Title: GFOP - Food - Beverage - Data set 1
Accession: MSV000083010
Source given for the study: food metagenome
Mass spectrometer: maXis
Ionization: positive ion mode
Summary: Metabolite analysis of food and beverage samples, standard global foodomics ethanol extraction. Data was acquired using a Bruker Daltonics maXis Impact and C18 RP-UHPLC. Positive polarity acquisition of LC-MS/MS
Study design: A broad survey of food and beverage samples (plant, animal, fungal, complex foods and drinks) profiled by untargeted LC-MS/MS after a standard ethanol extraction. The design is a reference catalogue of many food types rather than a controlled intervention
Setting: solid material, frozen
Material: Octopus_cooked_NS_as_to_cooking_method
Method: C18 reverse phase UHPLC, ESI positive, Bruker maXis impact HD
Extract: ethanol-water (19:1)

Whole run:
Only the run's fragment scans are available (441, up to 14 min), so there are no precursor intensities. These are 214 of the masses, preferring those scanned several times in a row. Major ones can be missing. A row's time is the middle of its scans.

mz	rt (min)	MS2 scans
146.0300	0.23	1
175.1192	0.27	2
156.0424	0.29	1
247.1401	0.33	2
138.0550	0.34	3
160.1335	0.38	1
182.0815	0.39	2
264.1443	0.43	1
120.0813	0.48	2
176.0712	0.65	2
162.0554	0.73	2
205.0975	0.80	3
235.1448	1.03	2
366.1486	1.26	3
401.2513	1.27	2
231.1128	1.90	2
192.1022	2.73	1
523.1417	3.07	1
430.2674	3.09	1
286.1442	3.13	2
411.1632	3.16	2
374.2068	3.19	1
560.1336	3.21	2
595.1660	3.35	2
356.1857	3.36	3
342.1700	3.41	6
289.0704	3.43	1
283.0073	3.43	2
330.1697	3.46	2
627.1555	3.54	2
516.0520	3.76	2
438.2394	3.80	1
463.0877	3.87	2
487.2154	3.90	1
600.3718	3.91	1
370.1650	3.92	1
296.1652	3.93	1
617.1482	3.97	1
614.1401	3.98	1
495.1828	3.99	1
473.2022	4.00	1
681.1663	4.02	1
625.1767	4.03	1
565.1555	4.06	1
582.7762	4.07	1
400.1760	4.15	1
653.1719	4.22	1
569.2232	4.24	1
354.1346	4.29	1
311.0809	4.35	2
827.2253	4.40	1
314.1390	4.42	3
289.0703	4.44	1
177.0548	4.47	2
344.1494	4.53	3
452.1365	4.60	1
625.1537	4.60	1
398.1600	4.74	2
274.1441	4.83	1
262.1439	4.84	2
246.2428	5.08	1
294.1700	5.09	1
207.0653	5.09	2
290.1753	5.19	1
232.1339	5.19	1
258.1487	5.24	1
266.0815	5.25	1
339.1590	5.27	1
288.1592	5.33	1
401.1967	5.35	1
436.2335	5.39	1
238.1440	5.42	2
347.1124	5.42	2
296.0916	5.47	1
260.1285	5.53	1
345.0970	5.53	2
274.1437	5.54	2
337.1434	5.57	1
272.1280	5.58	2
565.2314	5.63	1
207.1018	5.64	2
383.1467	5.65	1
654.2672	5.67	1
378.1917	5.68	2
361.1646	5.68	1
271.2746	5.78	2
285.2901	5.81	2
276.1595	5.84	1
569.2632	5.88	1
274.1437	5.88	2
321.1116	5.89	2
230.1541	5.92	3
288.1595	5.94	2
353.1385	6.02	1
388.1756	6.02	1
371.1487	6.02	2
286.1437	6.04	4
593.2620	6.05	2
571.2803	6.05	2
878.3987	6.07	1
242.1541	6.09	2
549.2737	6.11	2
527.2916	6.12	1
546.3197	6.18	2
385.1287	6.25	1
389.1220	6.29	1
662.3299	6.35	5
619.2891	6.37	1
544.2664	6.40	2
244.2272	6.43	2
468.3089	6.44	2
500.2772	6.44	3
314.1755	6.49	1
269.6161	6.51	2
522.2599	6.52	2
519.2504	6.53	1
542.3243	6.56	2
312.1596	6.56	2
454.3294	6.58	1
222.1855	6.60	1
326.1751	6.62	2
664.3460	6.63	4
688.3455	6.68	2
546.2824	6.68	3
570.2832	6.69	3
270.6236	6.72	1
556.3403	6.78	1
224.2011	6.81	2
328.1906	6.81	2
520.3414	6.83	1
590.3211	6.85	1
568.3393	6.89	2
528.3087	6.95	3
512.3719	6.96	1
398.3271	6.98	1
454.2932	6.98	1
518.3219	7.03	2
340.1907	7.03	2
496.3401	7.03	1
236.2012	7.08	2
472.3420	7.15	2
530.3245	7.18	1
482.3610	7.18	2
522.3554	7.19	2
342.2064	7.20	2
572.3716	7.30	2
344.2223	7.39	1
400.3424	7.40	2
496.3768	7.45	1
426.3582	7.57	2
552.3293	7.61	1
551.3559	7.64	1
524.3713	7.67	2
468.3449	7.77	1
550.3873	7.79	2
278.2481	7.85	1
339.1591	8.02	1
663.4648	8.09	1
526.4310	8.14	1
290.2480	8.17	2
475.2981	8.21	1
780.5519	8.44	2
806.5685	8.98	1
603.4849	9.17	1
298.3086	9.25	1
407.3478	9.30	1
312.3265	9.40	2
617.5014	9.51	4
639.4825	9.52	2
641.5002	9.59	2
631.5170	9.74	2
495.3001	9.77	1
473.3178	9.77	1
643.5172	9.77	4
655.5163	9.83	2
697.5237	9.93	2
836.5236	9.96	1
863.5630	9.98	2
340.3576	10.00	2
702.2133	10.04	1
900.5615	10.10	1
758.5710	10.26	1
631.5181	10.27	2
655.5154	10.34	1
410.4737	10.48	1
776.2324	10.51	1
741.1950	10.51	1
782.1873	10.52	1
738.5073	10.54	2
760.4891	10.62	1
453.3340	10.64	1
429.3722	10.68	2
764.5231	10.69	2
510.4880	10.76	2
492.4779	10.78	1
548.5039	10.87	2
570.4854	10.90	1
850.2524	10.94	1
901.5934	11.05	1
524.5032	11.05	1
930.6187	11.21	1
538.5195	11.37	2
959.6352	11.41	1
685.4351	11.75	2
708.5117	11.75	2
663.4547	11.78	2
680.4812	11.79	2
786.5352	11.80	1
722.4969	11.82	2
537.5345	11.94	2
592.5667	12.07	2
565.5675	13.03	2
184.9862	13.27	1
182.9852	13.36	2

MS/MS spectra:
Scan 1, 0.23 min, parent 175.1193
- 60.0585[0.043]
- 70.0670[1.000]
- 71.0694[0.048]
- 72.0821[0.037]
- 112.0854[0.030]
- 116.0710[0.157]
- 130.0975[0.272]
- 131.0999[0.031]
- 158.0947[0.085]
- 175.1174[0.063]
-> Arginine, C6H14N4O2, [M+H]+, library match (level 2). SMILES N=C(N)NCCCC(N)C(=O)O.
Peak formulas, by exact mass:
116.0710 = C5H10NO2+ (*CCCC(N)C(=O)O)
130.0975 = C5H12N3O+ (loss of CH3NO)
175.1174 = C6H15N4O2+ (precursor)

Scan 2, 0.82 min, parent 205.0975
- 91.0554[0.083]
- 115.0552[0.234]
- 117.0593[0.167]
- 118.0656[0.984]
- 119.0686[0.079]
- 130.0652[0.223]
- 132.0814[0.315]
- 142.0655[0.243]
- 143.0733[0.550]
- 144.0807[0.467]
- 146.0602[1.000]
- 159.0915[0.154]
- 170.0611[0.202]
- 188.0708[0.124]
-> [M+H]+, C11H12N2O2, NC(Cc1c[nH]c2ccccc12)C(=O)O, Tryptophan [level 2] A positional isomer or stereoisomer could give the same spectrum.
Peak formulas, by exact mass:
91.0554 = C7H7+
115.0552 = C9H7+ (loss of C2H6N2O2)
118.0656 = C8H8N+ (*c1c[nH]c2ccccc12)
130.0652 = C9H8N+ indolylmethyl (quinolinium)
132.0814 = C9H10N+ (*Cc1c[nH]c2ccccc12)
142.0655 = C10H8N+ (loss of CH5NO2)
143.0733 = C10H9N+•
144.0807 = C10H10N+ (loss of CH3NO2)
146.0602 = C9H8NO+ (loss of C2H5NO)
159.0915 = C10H11N2+ tryptophan immonium
170.0611 = C11H8NO+ (loss of H2O + NH3)
188.0708 = C11H10NO2+ (loss of NH3)

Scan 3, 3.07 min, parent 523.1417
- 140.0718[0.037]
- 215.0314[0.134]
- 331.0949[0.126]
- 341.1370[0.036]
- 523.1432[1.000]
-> Likely COc1cc2ccc(=O)oc2cc1OC1OC(COC2OC(C)C(O)C(O)C2O)C(O)C(O)C1O or a close isomer (C22H28O13, [M+Na]+). Likely class: Coumarins and derivatives.
Chance of each structure for C22H28O13 [M+Na]+:
COc1cc2ccc(=O)oc2cc1OC1OC(COC2OC(C)C(O)C(O)C2O)C(O)C(O)C1O, p=0.42
COc1cc(OC2OC(COC3OC(C)C(O)C(O)C3O)C(O)C(O)C2O)c2oc(=O)ccc2c1, p=0.12
COc1cc2ccc(=O)oc2cc1OC1OC(CO)C(O)C(O)C1OC1OC(C)C(O)C(O)C1O, p=0.06
COc1cc2ccc(=O)oc2cc1OC1OC(COC2OC(CO)C(O)C(O)C2O)CC(O)C1O (in silico), p=0.03
not listed, p=0.37
Peak formulas, by exact mass:
215.0314 = C10H8NaO4+
341.1370 = C18H22NaO5+
523.1432 = C22H28NaO13+ (precursor)

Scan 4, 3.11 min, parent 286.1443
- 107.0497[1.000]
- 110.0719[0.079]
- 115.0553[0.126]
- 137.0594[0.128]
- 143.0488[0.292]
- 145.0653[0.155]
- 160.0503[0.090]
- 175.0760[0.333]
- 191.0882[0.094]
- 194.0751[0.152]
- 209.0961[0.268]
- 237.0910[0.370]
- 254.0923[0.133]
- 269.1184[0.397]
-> Level 2: Coclaurine | C17H19NO3 | [M+H]+ | COc1cc2c(cc1O)C(Cc1ccc(O)cc1)NCC2.
Peak formulas, by exact mass:
107.0497 = C7H7O+ hydroxybenzyl
115.0553 = C9H7+
137.0594 = C8H9O2+
143.0488 = C10H7O+
145.0653 = C10H9O+
175.0760 = C11H11O2+
209.0961 = C15H13O+ (loss of C2H7NO2)
237.0910 = C16H13O2+
269.1184 = C17H17O3+ (loss of NH3)

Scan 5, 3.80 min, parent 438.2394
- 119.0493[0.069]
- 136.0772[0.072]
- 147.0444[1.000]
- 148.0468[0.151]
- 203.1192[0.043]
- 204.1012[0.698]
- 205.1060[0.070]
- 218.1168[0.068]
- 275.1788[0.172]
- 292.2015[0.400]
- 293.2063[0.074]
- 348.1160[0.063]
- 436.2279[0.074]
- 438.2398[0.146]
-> Likely Dicoumaroyl Spermidine, O=C(C=Cc1ccc(O)cc1)NCCCCNCCCNC(=O)C=Cc1ccc(O)cc1 (C25H31N3O4, [M+H]+).
Chance of each structure for C25H31N3O4 [M+H]+:
Dicoumaroyl Spermidine, O=C(C=Cc1ccc(O)cc1)NCCCCNCCCNC(=O)C=Cc1ccc(O)cc1, p=0.78
O=C1CC(c2ccc(O)cc2)NCCCN(C(=O)C=Cc2ccc(O)cc2)CCCCN1, p=0.07
not listed, p=0.15
Peak formulas, by exact mass:
119.0493 = C8H7O+ (*C=Cc1ccc(O)cc1)
147.0444 = C9H7O2+ coumaroyl acylium
203.1192 = C12H15N2O+
292.2015 = C16H26N3O2+
438.2398 = C25H32N3O4+ (precursor)

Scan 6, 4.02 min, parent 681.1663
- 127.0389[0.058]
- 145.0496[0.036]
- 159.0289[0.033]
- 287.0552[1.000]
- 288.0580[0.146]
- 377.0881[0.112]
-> [M+H]+ of C30H32O18; a weak lead is Luteolin 7-(6''-malonylneohesperidoside), CC1OC(OC2C(Oc3cc(O)c4c(=O)cc(-c5ccc(O)c(O)c5)oc4c3)OC(COC(=O)CC(=O)O)C(O)C2O)C(O)C(O)C1O or something close to it. Likely class: Flavonoids.
Peak formulas, by exact mass:
127.0389 = C6H7O3+
287.0552 = C15H11O6+
377.0881 = C18H17O9+

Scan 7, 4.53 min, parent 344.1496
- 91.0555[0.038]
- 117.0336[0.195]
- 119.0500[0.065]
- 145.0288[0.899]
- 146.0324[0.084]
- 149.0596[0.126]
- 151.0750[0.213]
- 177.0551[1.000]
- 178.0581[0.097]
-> Level 2: n-feruloyl-3-methoxytyramine | C19H21NO5 | [M+H]+ | COc1cc(C=CC(O)=NCCc2ccc(O)c(OC)c2)ccc1O. Belongs to Cinnamic acids and derivatives.
Peak formulas, by exact mass:
117.0336 = C8H5O+
119.0500 = C8H7O+
145.0288 = C9H5O2+
149.0596 = C9H9O2+
151.0750 = C9H11O2+
177.0551 = C10H9O3+

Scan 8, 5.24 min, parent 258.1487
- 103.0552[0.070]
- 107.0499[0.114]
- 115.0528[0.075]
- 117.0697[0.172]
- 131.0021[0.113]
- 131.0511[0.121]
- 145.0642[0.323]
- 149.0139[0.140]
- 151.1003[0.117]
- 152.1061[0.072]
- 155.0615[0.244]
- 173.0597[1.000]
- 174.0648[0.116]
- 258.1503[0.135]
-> [M+H]+ of C16H19NO2; best candidate, uncertain: Coumaperine, O=C(C=CC=Cc1ccc(O)cc1)N1CCCCC1. This scan alone may not settle the call.
Chance of each structure for C16H19NO2 [M+H]+:
Coumaperine, O=C(C=CC=Cc1ccc(O)cc1)N1CCCCC1, p=0.59
not listed, p=0.41
Peak formulas, by exact mass:
103.0552 = C8H7+
107.0499 = C7H7O+
117.0697 = C9H9+
145.0642 = C10H9O+
151.1003 = C9H13NO+•
173.0597 = C11H9O2+ (loss of C5H11N)
258.1503 = C16H20NO2+ (precursor)

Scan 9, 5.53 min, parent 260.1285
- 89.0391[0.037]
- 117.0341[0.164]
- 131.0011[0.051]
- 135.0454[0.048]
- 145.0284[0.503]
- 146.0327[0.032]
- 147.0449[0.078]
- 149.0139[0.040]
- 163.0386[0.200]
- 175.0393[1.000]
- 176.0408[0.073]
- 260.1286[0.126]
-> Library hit: Ilepcimide; C15H17NO3; [M+H]+; O=C(C=Cc1ccc2c(c1)OCO2)N1CCCCC1. Compound class: Phenylpropanoids and polyketides / Cinnamic acids and derivatives.
Peak formulas, by exact mass:
89.0391 = C7H5+
117.0341 = C8H5O+
145.0284 = C9H5O2+
147.0449 = C9H7O2+ coumaroyl acylium
163.0386 = C9H7O3+ caffeoyl acylium
175.0393 = C10H7O3+ (*C(=O)C=Cc1ccc2c(c1)OCO2)
260.1286 = C15H18NO3+ (precursor)

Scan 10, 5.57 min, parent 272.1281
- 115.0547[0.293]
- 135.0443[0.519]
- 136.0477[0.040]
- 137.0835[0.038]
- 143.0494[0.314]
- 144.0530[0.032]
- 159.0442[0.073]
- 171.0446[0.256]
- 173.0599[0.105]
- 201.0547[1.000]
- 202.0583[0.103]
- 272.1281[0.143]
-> [M+H]+, C16H17NO3, O=C(C=CC=Cc1ccc2c(c1)OCO2)N1CCCC1, Piperyline [level 2].
Peak formulas, by exact mass:
115.0547 = C9H7+
135.0443 = C8H7O2+
143.0494 = C10H7O+
159.0442 = C10H7O2+
171.0446 = C11H7O2+
173.0599 = C11H9O2+ (*C=CC=Cc1ccc2c(c1)OCO2)
201.0547 = C12H9O3+ (*C(=O)C=CC=Cc1ccc2c(c1)OCO2)
272.1281 = C16H18NO3+ (precursor)

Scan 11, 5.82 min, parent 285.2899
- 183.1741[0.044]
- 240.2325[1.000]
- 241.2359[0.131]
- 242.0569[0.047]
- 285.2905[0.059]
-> Likely N-[3-(Dimethylamino)propyl]dodecanamide, CCCCCCCCCCCC(=O)NCCCN(C)C or a close isomer (C17H36N2O, [M+H]+).
Peak formulas, by exact mass:
183.1741 = C12H23O+
240.2325 = C15H30NO+ (loss of C2H7N)
285.2905 = C17H37N2O+ (precursor)

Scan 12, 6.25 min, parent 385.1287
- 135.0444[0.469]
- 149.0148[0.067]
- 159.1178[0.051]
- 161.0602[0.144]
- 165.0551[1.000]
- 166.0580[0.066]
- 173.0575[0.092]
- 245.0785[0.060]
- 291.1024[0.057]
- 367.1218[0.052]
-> [M+H]+ of C21H20O7; best candidate, uncertain: COc1cc(CC2C(=O)OCC2Cc2ccc3c(c2)OCO3)cc2c1OCO2.
Chance of each structure for C21H20O7 [M+H]+:
COc1cc(CC2C(=O)OCC2Cc2ccc3c(c2)OCO3)cc2c1OCO2, p=0.61
not listed, p=0.39
Peak formulas, by exact mass:
135.0444 = C8H7O2+
159.1178 = C12H15+
161.0602 = C10H9O2+
165.0551 = C9H9O3+
291.1024 = C19H15O3+ (loss of C2H6O4)

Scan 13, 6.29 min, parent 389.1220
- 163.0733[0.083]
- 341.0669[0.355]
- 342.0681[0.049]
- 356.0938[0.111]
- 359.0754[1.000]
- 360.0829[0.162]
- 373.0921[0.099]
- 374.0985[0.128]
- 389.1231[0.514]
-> [M+H]+, C20H20O8, COc1ccc(-c2cc(=O)c3c(O)c(OC)c(OC)c(OC)c3o2)cc1OC, 5-Demethylnobiletin [level 2].
Peak formulas, by exact mass:
341.0669 = C18H13O7+
359.0754 = C18H15O8+ (loss of C2H6)
373.0921 = C19H17O8+ (loss of CH4)
389.1231 = C20H21O8+ (precursor)

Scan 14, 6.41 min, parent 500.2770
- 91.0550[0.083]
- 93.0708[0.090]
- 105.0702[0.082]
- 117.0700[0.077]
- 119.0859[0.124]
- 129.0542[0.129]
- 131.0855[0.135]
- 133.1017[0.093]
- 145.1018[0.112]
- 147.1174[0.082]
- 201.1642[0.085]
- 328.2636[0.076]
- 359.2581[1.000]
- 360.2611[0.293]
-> LPE 20:5, C25H42NO7P, [M+H]+; lysophosphatidylethanolamine by its class-specific fragments. The chain is known only by its carbons and double bonds.
Peak formulas, by exact mass:
91.0550 = C7H7+
93.0708 = C7H9+
105.0702 = C8H9+
117.0700 = C9H9+
119.0859 = C9H11+
129.0542 = C6H9O3+
131.0855 = C10H11+
133.1017 = C10H13+
145.1018 = C11H13+
147.1174 = C11H15+
201.1642 = C15H21+
328.2636 = C22H34NO+
359.2581 = C23H35O3+

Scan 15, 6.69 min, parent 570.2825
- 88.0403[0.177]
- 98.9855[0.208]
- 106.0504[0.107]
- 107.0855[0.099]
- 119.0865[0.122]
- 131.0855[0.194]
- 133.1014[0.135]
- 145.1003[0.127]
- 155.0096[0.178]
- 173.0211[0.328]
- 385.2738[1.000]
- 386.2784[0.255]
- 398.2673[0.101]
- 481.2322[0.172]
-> C28H44NO9P, [M+H]+: LPS 22:6 or an isomer (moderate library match).
Peak formulas, by exact mass:
106.0504 = C3H8NO3+
107.0855 = C8H11+
119.0865 = C9H11+
131.0855 = C10H11+
133.1014 = C10H13+
173.0211 = C3H10O6P+

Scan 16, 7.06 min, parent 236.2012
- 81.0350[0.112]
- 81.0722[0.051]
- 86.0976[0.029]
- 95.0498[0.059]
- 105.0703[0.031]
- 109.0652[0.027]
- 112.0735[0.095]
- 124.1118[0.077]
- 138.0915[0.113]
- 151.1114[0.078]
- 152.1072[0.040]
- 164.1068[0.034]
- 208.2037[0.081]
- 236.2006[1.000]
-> Likely the lipid FA 10:2 amide of piperidine (C15H25NO, [M+H]+).
Peak formulas, by exact mass:
86.0976 = C5H12N+
95.0498 = C6H7O+
105.0703 = C8H9+
109.0652 = C7H9O+
124.1118 = C8H14N+
138.0915 = C8H12NO+ (loss of C7H14)
151.1114 = C10H15O+ (loss of C5H11N)
152.1072 = C9H14NO+ (loss of C6H12)
164.1068 = C10H14NO+ (loss of C5H12)
236.2006 = C15H26NO+ (precursor)

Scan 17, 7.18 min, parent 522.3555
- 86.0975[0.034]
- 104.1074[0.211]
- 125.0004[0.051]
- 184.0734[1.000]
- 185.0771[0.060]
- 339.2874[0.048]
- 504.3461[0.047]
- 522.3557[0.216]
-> Level 3: LPC 18:1 | C26H52NO7P | [M+H]+. Double-bond position and branching are not determined.
Peak formulas, by exact mass:
104.1074 = C5H14NO+
125.0004 = C2H6O4P+
184.0734 = C5H15NO4P+
504.3461 = C26H51NO6P+ (loss of H2O)
522.3557 = C26H53NO7P+ (precursor)

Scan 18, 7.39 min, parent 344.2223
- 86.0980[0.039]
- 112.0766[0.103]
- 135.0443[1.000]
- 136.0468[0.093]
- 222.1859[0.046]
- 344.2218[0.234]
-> [M+H]+, C21H29NO3, C1CCCN(C(=O)CCCCCCC=Cc2ccc3c(c2)OCO3)C1, Piperolein B [level 2] No standard was run, so an isomer is possible. (Organoheterocyclic compounds / Benzodioxoles).
Peak formulas, by exact mass:
112.0766 = C6H10NO+ (*C(=O)N1CCCCC1)
135.0443 = C8H7O2+
222.1859 = C14H24NO+ (*C=CCCCCCCC(=O)N1CCCCC1)
344.2218 = C21H30NO3+ (precursor)

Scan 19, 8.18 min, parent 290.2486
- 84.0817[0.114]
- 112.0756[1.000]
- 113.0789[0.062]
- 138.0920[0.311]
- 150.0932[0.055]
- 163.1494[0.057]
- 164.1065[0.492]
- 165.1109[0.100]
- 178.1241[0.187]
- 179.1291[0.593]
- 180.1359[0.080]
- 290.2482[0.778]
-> A weak lead: FA 14:3 amide of piperidine, C19H31NO, [M+H]+. This scan alone may not settle the call.
Peak formulas, by exact mass:
84.0817 = C5H10N+
112.0756 = C6H10NO+
138.0920 = C8H12NO+
163.1494 = C12H19+
164.1065 = C10H14NO+
290.2482 = C19H32NO+ (precursor)

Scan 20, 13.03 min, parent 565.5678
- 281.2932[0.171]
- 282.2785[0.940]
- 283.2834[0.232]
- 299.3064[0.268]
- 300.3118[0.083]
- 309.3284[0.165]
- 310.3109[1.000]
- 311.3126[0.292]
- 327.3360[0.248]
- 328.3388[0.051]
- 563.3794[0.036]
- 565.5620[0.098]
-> [M+H]+ of C36H72N2O2; a weak lead is N-[2-(hexadecanoylamino)ethyl]octadecanamide, CCCCCCCCCCCCCCCCCC(=O)NCCNC(=O)CCCCCCCCCCCCCCC or something close to it.

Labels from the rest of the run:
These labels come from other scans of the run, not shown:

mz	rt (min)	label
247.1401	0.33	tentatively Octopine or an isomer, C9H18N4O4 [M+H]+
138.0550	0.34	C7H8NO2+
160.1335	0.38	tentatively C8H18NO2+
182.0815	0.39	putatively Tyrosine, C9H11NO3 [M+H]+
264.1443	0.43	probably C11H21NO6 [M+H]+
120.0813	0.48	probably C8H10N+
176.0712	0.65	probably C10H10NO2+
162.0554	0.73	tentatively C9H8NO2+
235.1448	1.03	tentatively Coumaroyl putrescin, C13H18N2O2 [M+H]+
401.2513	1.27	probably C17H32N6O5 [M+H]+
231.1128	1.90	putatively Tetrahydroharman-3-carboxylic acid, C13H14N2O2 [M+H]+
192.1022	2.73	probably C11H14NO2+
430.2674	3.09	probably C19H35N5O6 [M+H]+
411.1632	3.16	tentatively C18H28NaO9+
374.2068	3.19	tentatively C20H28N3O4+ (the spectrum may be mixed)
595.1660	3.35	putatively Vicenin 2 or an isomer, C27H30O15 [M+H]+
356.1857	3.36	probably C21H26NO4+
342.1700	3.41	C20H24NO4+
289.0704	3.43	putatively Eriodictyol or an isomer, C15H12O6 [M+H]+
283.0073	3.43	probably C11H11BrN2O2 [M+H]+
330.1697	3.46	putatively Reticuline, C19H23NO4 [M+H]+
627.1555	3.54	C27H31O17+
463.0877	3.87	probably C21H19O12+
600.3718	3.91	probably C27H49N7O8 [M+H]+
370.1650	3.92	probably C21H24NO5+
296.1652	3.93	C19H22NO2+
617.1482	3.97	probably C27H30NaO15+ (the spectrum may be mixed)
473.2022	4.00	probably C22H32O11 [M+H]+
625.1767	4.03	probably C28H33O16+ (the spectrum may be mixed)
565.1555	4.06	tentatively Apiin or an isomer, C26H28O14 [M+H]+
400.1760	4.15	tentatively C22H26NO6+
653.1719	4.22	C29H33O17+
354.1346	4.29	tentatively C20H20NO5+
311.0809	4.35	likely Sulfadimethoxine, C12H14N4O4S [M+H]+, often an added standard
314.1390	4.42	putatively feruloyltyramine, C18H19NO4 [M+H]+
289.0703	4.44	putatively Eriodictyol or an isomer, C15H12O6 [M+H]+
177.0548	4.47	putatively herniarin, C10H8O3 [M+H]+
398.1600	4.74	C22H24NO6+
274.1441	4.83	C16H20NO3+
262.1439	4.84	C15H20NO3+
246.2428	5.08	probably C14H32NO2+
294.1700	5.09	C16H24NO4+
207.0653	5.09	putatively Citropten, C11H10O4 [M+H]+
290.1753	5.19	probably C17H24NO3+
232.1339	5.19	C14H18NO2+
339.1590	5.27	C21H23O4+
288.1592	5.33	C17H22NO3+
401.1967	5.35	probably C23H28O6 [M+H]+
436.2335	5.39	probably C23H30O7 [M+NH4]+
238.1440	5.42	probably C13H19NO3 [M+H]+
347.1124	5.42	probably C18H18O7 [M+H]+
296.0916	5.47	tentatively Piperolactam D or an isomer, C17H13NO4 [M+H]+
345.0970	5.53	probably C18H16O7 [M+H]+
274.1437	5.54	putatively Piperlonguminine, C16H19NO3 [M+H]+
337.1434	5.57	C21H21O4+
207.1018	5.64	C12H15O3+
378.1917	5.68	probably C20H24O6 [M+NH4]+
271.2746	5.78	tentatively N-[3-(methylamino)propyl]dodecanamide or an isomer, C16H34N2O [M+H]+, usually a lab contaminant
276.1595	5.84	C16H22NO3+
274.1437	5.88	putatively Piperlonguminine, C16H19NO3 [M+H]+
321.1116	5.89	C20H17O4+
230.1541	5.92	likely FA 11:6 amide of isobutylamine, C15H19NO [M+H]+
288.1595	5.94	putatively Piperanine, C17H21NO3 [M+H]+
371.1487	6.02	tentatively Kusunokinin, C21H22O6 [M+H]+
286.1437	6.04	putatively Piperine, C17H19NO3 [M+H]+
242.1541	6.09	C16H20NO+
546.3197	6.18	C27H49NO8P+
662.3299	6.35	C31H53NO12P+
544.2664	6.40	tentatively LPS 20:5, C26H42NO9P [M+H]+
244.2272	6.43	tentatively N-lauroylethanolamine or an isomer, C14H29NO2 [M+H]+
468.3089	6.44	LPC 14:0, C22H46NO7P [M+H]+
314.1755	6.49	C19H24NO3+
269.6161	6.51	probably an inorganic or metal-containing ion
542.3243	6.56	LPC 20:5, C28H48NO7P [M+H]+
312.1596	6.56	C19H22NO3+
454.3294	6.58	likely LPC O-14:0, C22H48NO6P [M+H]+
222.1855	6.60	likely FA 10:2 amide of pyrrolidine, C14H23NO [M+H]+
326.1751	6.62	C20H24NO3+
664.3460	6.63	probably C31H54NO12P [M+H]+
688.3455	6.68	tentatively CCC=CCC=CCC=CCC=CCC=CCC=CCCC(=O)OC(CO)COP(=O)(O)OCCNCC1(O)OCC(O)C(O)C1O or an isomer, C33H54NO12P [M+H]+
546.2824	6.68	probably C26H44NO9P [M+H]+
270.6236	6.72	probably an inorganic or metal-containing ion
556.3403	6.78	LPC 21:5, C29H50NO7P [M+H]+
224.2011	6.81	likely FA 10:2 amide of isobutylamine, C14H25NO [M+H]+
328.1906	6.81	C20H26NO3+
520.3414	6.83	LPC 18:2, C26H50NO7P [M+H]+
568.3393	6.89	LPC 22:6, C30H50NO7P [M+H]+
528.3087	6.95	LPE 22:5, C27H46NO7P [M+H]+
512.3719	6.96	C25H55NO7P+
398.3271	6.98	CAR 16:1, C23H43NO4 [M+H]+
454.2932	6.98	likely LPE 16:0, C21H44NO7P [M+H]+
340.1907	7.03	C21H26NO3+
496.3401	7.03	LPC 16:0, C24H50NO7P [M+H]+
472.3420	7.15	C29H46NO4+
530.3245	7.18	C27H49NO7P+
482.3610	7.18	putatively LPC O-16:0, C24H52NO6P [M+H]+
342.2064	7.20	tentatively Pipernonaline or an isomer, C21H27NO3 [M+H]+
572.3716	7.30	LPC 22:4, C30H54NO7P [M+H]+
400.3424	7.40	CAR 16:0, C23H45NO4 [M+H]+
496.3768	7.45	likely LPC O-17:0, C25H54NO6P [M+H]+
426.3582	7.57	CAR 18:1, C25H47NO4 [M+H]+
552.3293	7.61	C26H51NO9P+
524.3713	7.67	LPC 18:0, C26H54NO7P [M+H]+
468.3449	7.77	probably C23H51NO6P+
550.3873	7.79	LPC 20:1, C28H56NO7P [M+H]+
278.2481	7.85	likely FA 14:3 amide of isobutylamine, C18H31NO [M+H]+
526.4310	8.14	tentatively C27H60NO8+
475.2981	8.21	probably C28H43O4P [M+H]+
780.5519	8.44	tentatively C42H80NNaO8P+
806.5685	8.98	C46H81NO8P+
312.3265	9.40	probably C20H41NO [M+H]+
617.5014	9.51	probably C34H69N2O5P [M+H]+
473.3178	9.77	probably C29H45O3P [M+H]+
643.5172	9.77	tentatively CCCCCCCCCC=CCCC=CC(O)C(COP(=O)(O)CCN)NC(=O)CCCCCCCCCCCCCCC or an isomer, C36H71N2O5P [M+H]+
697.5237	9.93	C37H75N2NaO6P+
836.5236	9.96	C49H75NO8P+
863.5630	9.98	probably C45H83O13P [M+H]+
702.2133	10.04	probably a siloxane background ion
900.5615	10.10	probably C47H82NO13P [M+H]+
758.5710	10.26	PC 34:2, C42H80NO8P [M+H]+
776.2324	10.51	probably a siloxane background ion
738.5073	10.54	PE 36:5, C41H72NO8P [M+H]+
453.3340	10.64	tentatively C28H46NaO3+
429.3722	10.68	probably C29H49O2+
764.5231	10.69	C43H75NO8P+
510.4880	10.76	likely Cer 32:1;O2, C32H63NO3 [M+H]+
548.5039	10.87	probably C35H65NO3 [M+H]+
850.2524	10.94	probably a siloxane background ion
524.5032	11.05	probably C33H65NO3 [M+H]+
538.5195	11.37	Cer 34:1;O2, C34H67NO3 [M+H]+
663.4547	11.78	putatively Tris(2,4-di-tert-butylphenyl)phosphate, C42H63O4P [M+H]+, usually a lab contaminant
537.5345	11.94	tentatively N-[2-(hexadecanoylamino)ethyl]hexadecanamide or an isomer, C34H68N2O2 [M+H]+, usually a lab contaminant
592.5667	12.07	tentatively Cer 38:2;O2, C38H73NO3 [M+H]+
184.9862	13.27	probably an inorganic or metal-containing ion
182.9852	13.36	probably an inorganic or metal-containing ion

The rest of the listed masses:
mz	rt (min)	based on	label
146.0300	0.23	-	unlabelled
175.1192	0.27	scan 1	putatively Arginine, C6H14N4O2 [M+H]+
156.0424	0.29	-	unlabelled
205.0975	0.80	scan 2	putatively Tryptophan, C11H12N2O2 [M+H]+
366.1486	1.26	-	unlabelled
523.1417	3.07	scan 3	likely COc1cc2ccc(=O)oc2cc1OC1OC(COC2OC(C)C(O)C(O)C2O)C(O)C(O)C1O or an isomer, C22H28O13 [M+Na]+
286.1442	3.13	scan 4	putatively Coclaurine, C17H19NO3 [M+H]+
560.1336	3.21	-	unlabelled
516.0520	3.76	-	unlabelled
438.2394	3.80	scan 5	likely Dicoumaroyl Spermidine, C25H31N3O4 [M+H]+
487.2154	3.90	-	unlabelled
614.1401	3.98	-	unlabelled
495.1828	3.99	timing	probably [M+Na]+ of the molecule that gives 473.2022 (C22H32O11)
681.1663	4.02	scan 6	tentatively Luteolin 7-(6''-malonylneohesperidoside) or an isomer, C30H32O18 [M+H]+
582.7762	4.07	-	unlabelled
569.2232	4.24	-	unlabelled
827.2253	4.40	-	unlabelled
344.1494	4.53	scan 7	putatively n-feruloyl-3-methoxytyramine, C19H21NO5 [M+H]+
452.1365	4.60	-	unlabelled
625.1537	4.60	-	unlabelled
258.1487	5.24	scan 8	tentatively Coumaperine, C16H19NO2 [M+H]+
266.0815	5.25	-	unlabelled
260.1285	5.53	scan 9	putatively Ilepcimide, C15H17NO3 [M+H]+
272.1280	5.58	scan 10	putatively Piperyline, C16H17NO3 [M+H]+
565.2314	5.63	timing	probably [2M+Na]+ of the molecule that gives 272.1280 (putatively Piperyline)
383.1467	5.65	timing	probably [M+Na]+ of the molecule that gives 378.1917 (C20H24O6)
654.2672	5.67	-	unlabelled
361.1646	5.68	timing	probably [M+H]+ of the molecule that gives 378.1917 (C20H24O6)
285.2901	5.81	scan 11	likely N-[3-(Dimethylamino)propyl]dodecanamide or an isomer, C17H36N2O [M+H]+, usually a lab contaminant
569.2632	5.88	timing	probably [2M+Na]+ of the molecule that gives 274.1437 (putatively Piperlonguminine)
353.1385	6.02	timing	probably [M+H-H2O]+ of the molecule that gives 371.1487 (tentatively Kusunokinin)
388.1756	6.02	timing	probably [M+NH4]+ of the molecule that gives 371.1487 (tentatively Kusunokinin)
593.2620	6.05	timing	probably [2M+Na]+ of the molecule that gives 286.1437 (putatively Piperine)
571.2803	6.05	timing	probably [2M+H]+ of the molecule that gives 286.1437 (putatively Piperine)
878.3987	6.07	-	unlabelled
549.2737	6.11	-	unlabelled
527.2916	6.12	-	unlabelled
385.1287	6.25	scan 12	tentatively COc1cc(CC2C(=O)OCC2Cc2ccc3c(c2)OCO3)cc2c1OCO2, C21H20O7 [M+H]+
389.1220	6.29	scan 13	putatively 5-Demethylnobiletin, C20H20O8 [M+H]+
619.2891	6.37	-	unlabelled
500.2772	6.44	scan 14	LPE 20:5, C25H42NO7P [M+H]+
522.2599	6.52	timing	probably [M+Na]+ of the molecule that gives 500.2772 (LPE 20:5)
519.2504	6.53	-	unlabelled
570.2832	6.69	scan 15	tentatively LPS 22:6 or an isomer, C28H44NO9P [M+H]+
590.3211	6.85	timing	probably [M+Na]+ of the molecule that gives 568.3393 (LPC 22:6)
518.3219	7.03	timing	probably [M+Na]+ of the molecule that gives 496.3401 (LPC 16:0)
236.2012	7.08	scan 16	likely FA 10:2 amide of piperidine, C15H25NO [M+H]+
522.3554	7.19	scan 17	LPC 18:1, C26H52NO7P [M+H]+
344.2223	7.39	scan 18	putatively Piperolein B, C21H29NO3 [M+H]+
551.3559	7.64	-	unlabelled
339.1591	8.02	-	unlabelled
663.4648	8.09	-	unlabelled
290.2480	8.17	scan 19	tentatively FA 14:3 amide of piperidine, C19H31NO [M+H]+
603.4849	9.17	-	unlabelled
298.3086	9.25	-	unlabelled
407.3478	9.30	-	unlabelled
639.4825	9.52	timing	probably [M+Na]+ of the molecule that gives 617.5014 (C34H69N2O5P)
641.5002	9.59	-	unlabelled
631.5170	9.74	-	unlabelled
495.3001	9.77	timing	probably [M+Na]+ of the molecule that gives 473.3178 (C29H45O3P)
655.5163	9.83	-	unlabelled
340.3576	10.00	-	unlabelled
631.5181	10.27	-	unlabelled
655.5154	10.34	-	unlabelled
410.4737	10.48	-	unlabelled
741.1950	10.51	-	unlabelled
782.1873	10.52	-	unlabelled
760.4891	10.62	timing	probably [M+Na]+ of the molecule that gives 738.5073 (PE 36:5)
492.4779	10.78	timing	probably [M+H-H2O]+ of the molecule that gives 510.4880 (likely Cer 32:1;O2)
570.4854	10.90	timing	probably [M+Na]+ of the molecule that gives 548.5039 (C35H65NO3)
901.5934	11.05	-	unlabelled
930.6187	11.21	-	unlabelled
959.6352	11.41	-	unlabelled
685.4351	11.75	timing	probably [M+Na]+ of the molecule that gives 663.4547 (putatively Tris(2,4-di-tert-butylphenyl)phosphate), usually a lab contaminant
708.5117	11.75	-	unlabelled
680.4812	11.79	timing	probably [M+NH4]+ of the molecule that gives 663.4547 (putatively Tris(2,4-di-tert-butylphenyl)phosphate), usually a lab contaminant
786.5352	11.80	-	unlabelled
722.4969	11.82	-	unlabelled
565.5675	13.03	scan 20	tentatively N-[2-(hexadecanoylamino)ethyl]octadecanamide or an isomer, C36H72N2O2 [M+H]+, usually a lab contaminant

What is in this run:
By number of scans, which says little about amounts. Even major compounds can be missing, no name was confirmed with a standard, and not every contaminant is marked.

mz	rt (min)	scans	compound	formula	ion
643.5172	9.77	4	tentatively CCCCCCCCCC=CCCC=CC(O)C(COP(=O)(O)CCN)NC(=O)CCCCCCCCCCCCCCC or an isomer	C36H71N2O5P	[M+H]+
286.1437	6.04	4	putatively Piperine	C17H19NO3	[M+H]+
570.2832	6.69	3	tentatively LPS 22:6 or an isomer	C28H44NO9P	[M+H]+
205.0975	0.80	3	putatively Tryptophan	C11H12N2O2	[M+H]+
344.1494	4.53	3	putatively n-feruloyl-3-methoxytyramine	C19H21NO5	[M+H]+
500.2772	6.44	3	LPE 20:5	C25H42NO7P	[M+H]+
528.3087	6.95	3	LPE 22:5	C27H46NO7P	[M+H]+
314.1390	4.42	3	putatively feruloyltyramine	C18H19NO4	[M+H]+
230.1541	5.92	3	likely FA 11:6 amide of isobutylamine	C15H19NO	[M+H]+
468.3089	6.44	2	LPC 14:0	C22H46NO7P	[M+H]+
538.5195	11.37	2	Cer 34:1;O2	C34H67NO3	[M+H]+
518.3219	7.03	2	LPC 16:0	C24H50NO7P	probably [M+Na]+
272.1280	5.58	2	putatively Piperyline	C16H17NO3	[M+H]+
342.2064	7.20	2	tentatively Pipernonaline or an isomer	C21H27NO3	[M+H]+
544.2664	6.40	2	tentatively LPS 20:5	C26H42NO9P	[M+H]+
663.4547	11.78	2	putatively Tris(2,4-di-tert-butylphenyl)phosphate, usually a lab contaminant	C42H63O4P	[M+H]+
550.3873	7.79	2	LPC 20:1	C28H56NO7P	[M+H]+
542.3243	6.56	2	LPC 20:5	C28H48NO7P	[M+H]+
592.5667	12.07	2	tentatively Cer 38:2;O2	C38H73NO3	[M+H]+
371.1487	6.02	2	tentatively Kusunokinin	C21H22O6	[M+H]+
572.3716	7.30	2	LPC 22:4	C30H54NO7P	[M+H]+
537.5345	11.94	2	tentatively N-[2-(hexadecanoylamino)ethyl]hexadecanamide or an isomer, usually a lab contaminant	C34H68N2O2	[M+H]+
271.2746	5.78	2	tentatively N-[3-(methylamino)propyl]dodecanamide or an isomer, usually a lab contaminant	C16H34N2O	[M+H]+
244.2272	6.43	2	tentatively N-lauroylethanolamine or an isomer	C14H29NO2	[M+H]+
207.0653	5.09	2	putatively Citropten	C11H10O4	[M+H]+
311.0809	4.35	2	likely Sulfadimethoxine, often an added standard	C12H14N4O4S	[M+H]+
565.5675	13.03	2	tentatively N-[2-(hexadecanoylamino)ethyl]octadecanamide or an isomer, usually a lab contaminant	C36H72N2O2	[M+H]+
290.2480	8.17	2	tentatively FA 14:3 amide of piperidine	C19H31NO	[M+H]+
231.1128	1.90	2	putatively Tetrahydroharman-3-carboxylic acid	C13H14N2O2	[M+H]+
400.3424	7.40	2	CAR 16:0	C23H45NO4	[M+H]+
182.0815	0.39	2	putatively Tyrosine	C9H11NO3	[M+H]+
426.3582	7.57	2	CAR 18:1	C25H47NO4	[M+H]+
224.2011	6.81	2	likely FA 10:2 amide of isobutylamine	C14H25NO	[M+H]+
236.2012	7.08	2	likely FA 10:2 amide of piperidine	C15H25NO	[M+H]+
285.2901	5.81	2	likely N-[3-(Dimethylamino)propyl]dodecanamide or an isomer, usually a lab contaminant	C17H36N2O	[M+H]+
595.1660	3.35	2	putatively Vicenin 2 or an isomer	C27H30O15	[M+H]+
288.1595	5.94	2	putatively Piperanine	C17H21NO3	[M+H]+
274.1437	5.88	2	putatively Piperlonguminine	C16H19NO3	[M+H]+
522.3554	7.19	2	LPC 18:1	C26H52NO7P	[M+H]+
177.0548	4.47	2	putatively herniarin	C10H8O3	[M+H]+
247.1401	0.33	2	tentatively Octopine or an isomer	C9H18N4O4	[M+H]+
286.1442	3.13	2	putatively Coclaurine	C17H19NO3	[M+H]+
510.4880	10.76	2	likely Cer 32:1;O2	C32H63NO3	[M+H]+
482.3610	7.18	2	putatively LPC O-16:0	C24H52NO6P	[M+H]+
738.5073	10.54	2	PE 36:5	C41H72NO8P	[M+H]+
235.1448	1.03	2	tentatively Coumaroyl putrescin	C13H18N2O2	[M+H]+
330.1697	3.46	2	putatively Reticuline	C19H23NO4	[M+H]+
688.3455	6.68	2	tentatively CCC=CCC=CCC=CCC=CCC=CCC=CCCC(=O)OC(CO)COP(=O)(O)OCCNCC1(O)OCC(O)C(O)C1O or an isomer	C33H54NO12P	[M+H]+
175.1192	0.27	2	putatively Arginine	C6H14N4O2	[M+H]+
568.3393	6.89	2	LPC 22:6	C30H50NO7P	[M+H]+
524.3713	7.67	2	LPC 18:0	C26H54NO7P	[M+H]+
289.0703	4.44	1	putatively Eriodictyol or an isomer	C15H12O6	[M+H]+
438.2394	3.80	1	likely Dicoumaroyl Spermidine	C25H31N3O4	[M+H]+
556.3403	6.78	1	LPC 21:5	C29H50NO7P	[M+H]+
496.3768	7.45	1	likely LPC O-17:0	C25H54NO6P	[M+H]+
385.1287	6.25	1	tentatively COc1cc(CC2C(=O)OCC2Cc2ccc3c(c2)OCO3)cc2c1OCO2	C21H20O7	[M+H]+
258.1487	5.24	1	tentatively Coumaperine	C16H19NO2	[M+H]+
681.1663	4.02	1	tentatively Luteolin 7-(6''-malonylneohesperidoside) or an isomer	C30H32O18	[M+H]+
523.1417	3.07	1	likely COc1cc2ccc(=O)oc2cc1OC1OC(COC2OC(C)C(O)C(O)C2O)C(O)C(O)C1O or an isomer	C22H28O13	[M+Na]+
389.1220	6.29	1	putatively 5-Demethylnobiletin	C20H20O8	[M+H]+
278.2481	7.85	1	likely FA 14:3 amide of isobutylamine	C18H31NO	[M+H]+
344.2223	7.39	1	putatively Piperolein B	C21H29NO3	[M+H]+
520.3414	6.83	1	LPC 18:2	C26H50NO7P	[M+H]+
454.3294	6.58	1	likely LPC O-14:0	C22H48NO6P	[M+H]+
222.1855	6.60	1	likely FA 10:2 amide of pyrrolidine	C14H23NO	[M+H]+
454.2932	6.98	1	likely LPE 16:0	C21H44NO7P	[M+H]+
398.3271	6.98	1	CAR 16:1	C23H43NO4	[M+H]+
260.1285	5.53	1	putatively Ilepcimide	C15H17NO3	[M+H]+
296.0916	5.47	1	tentatively Piperolactam D or an isomer	C17H13NO4	[M+H]+
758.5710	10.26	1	PC 34:2	C42H80NO8P	[M+H]+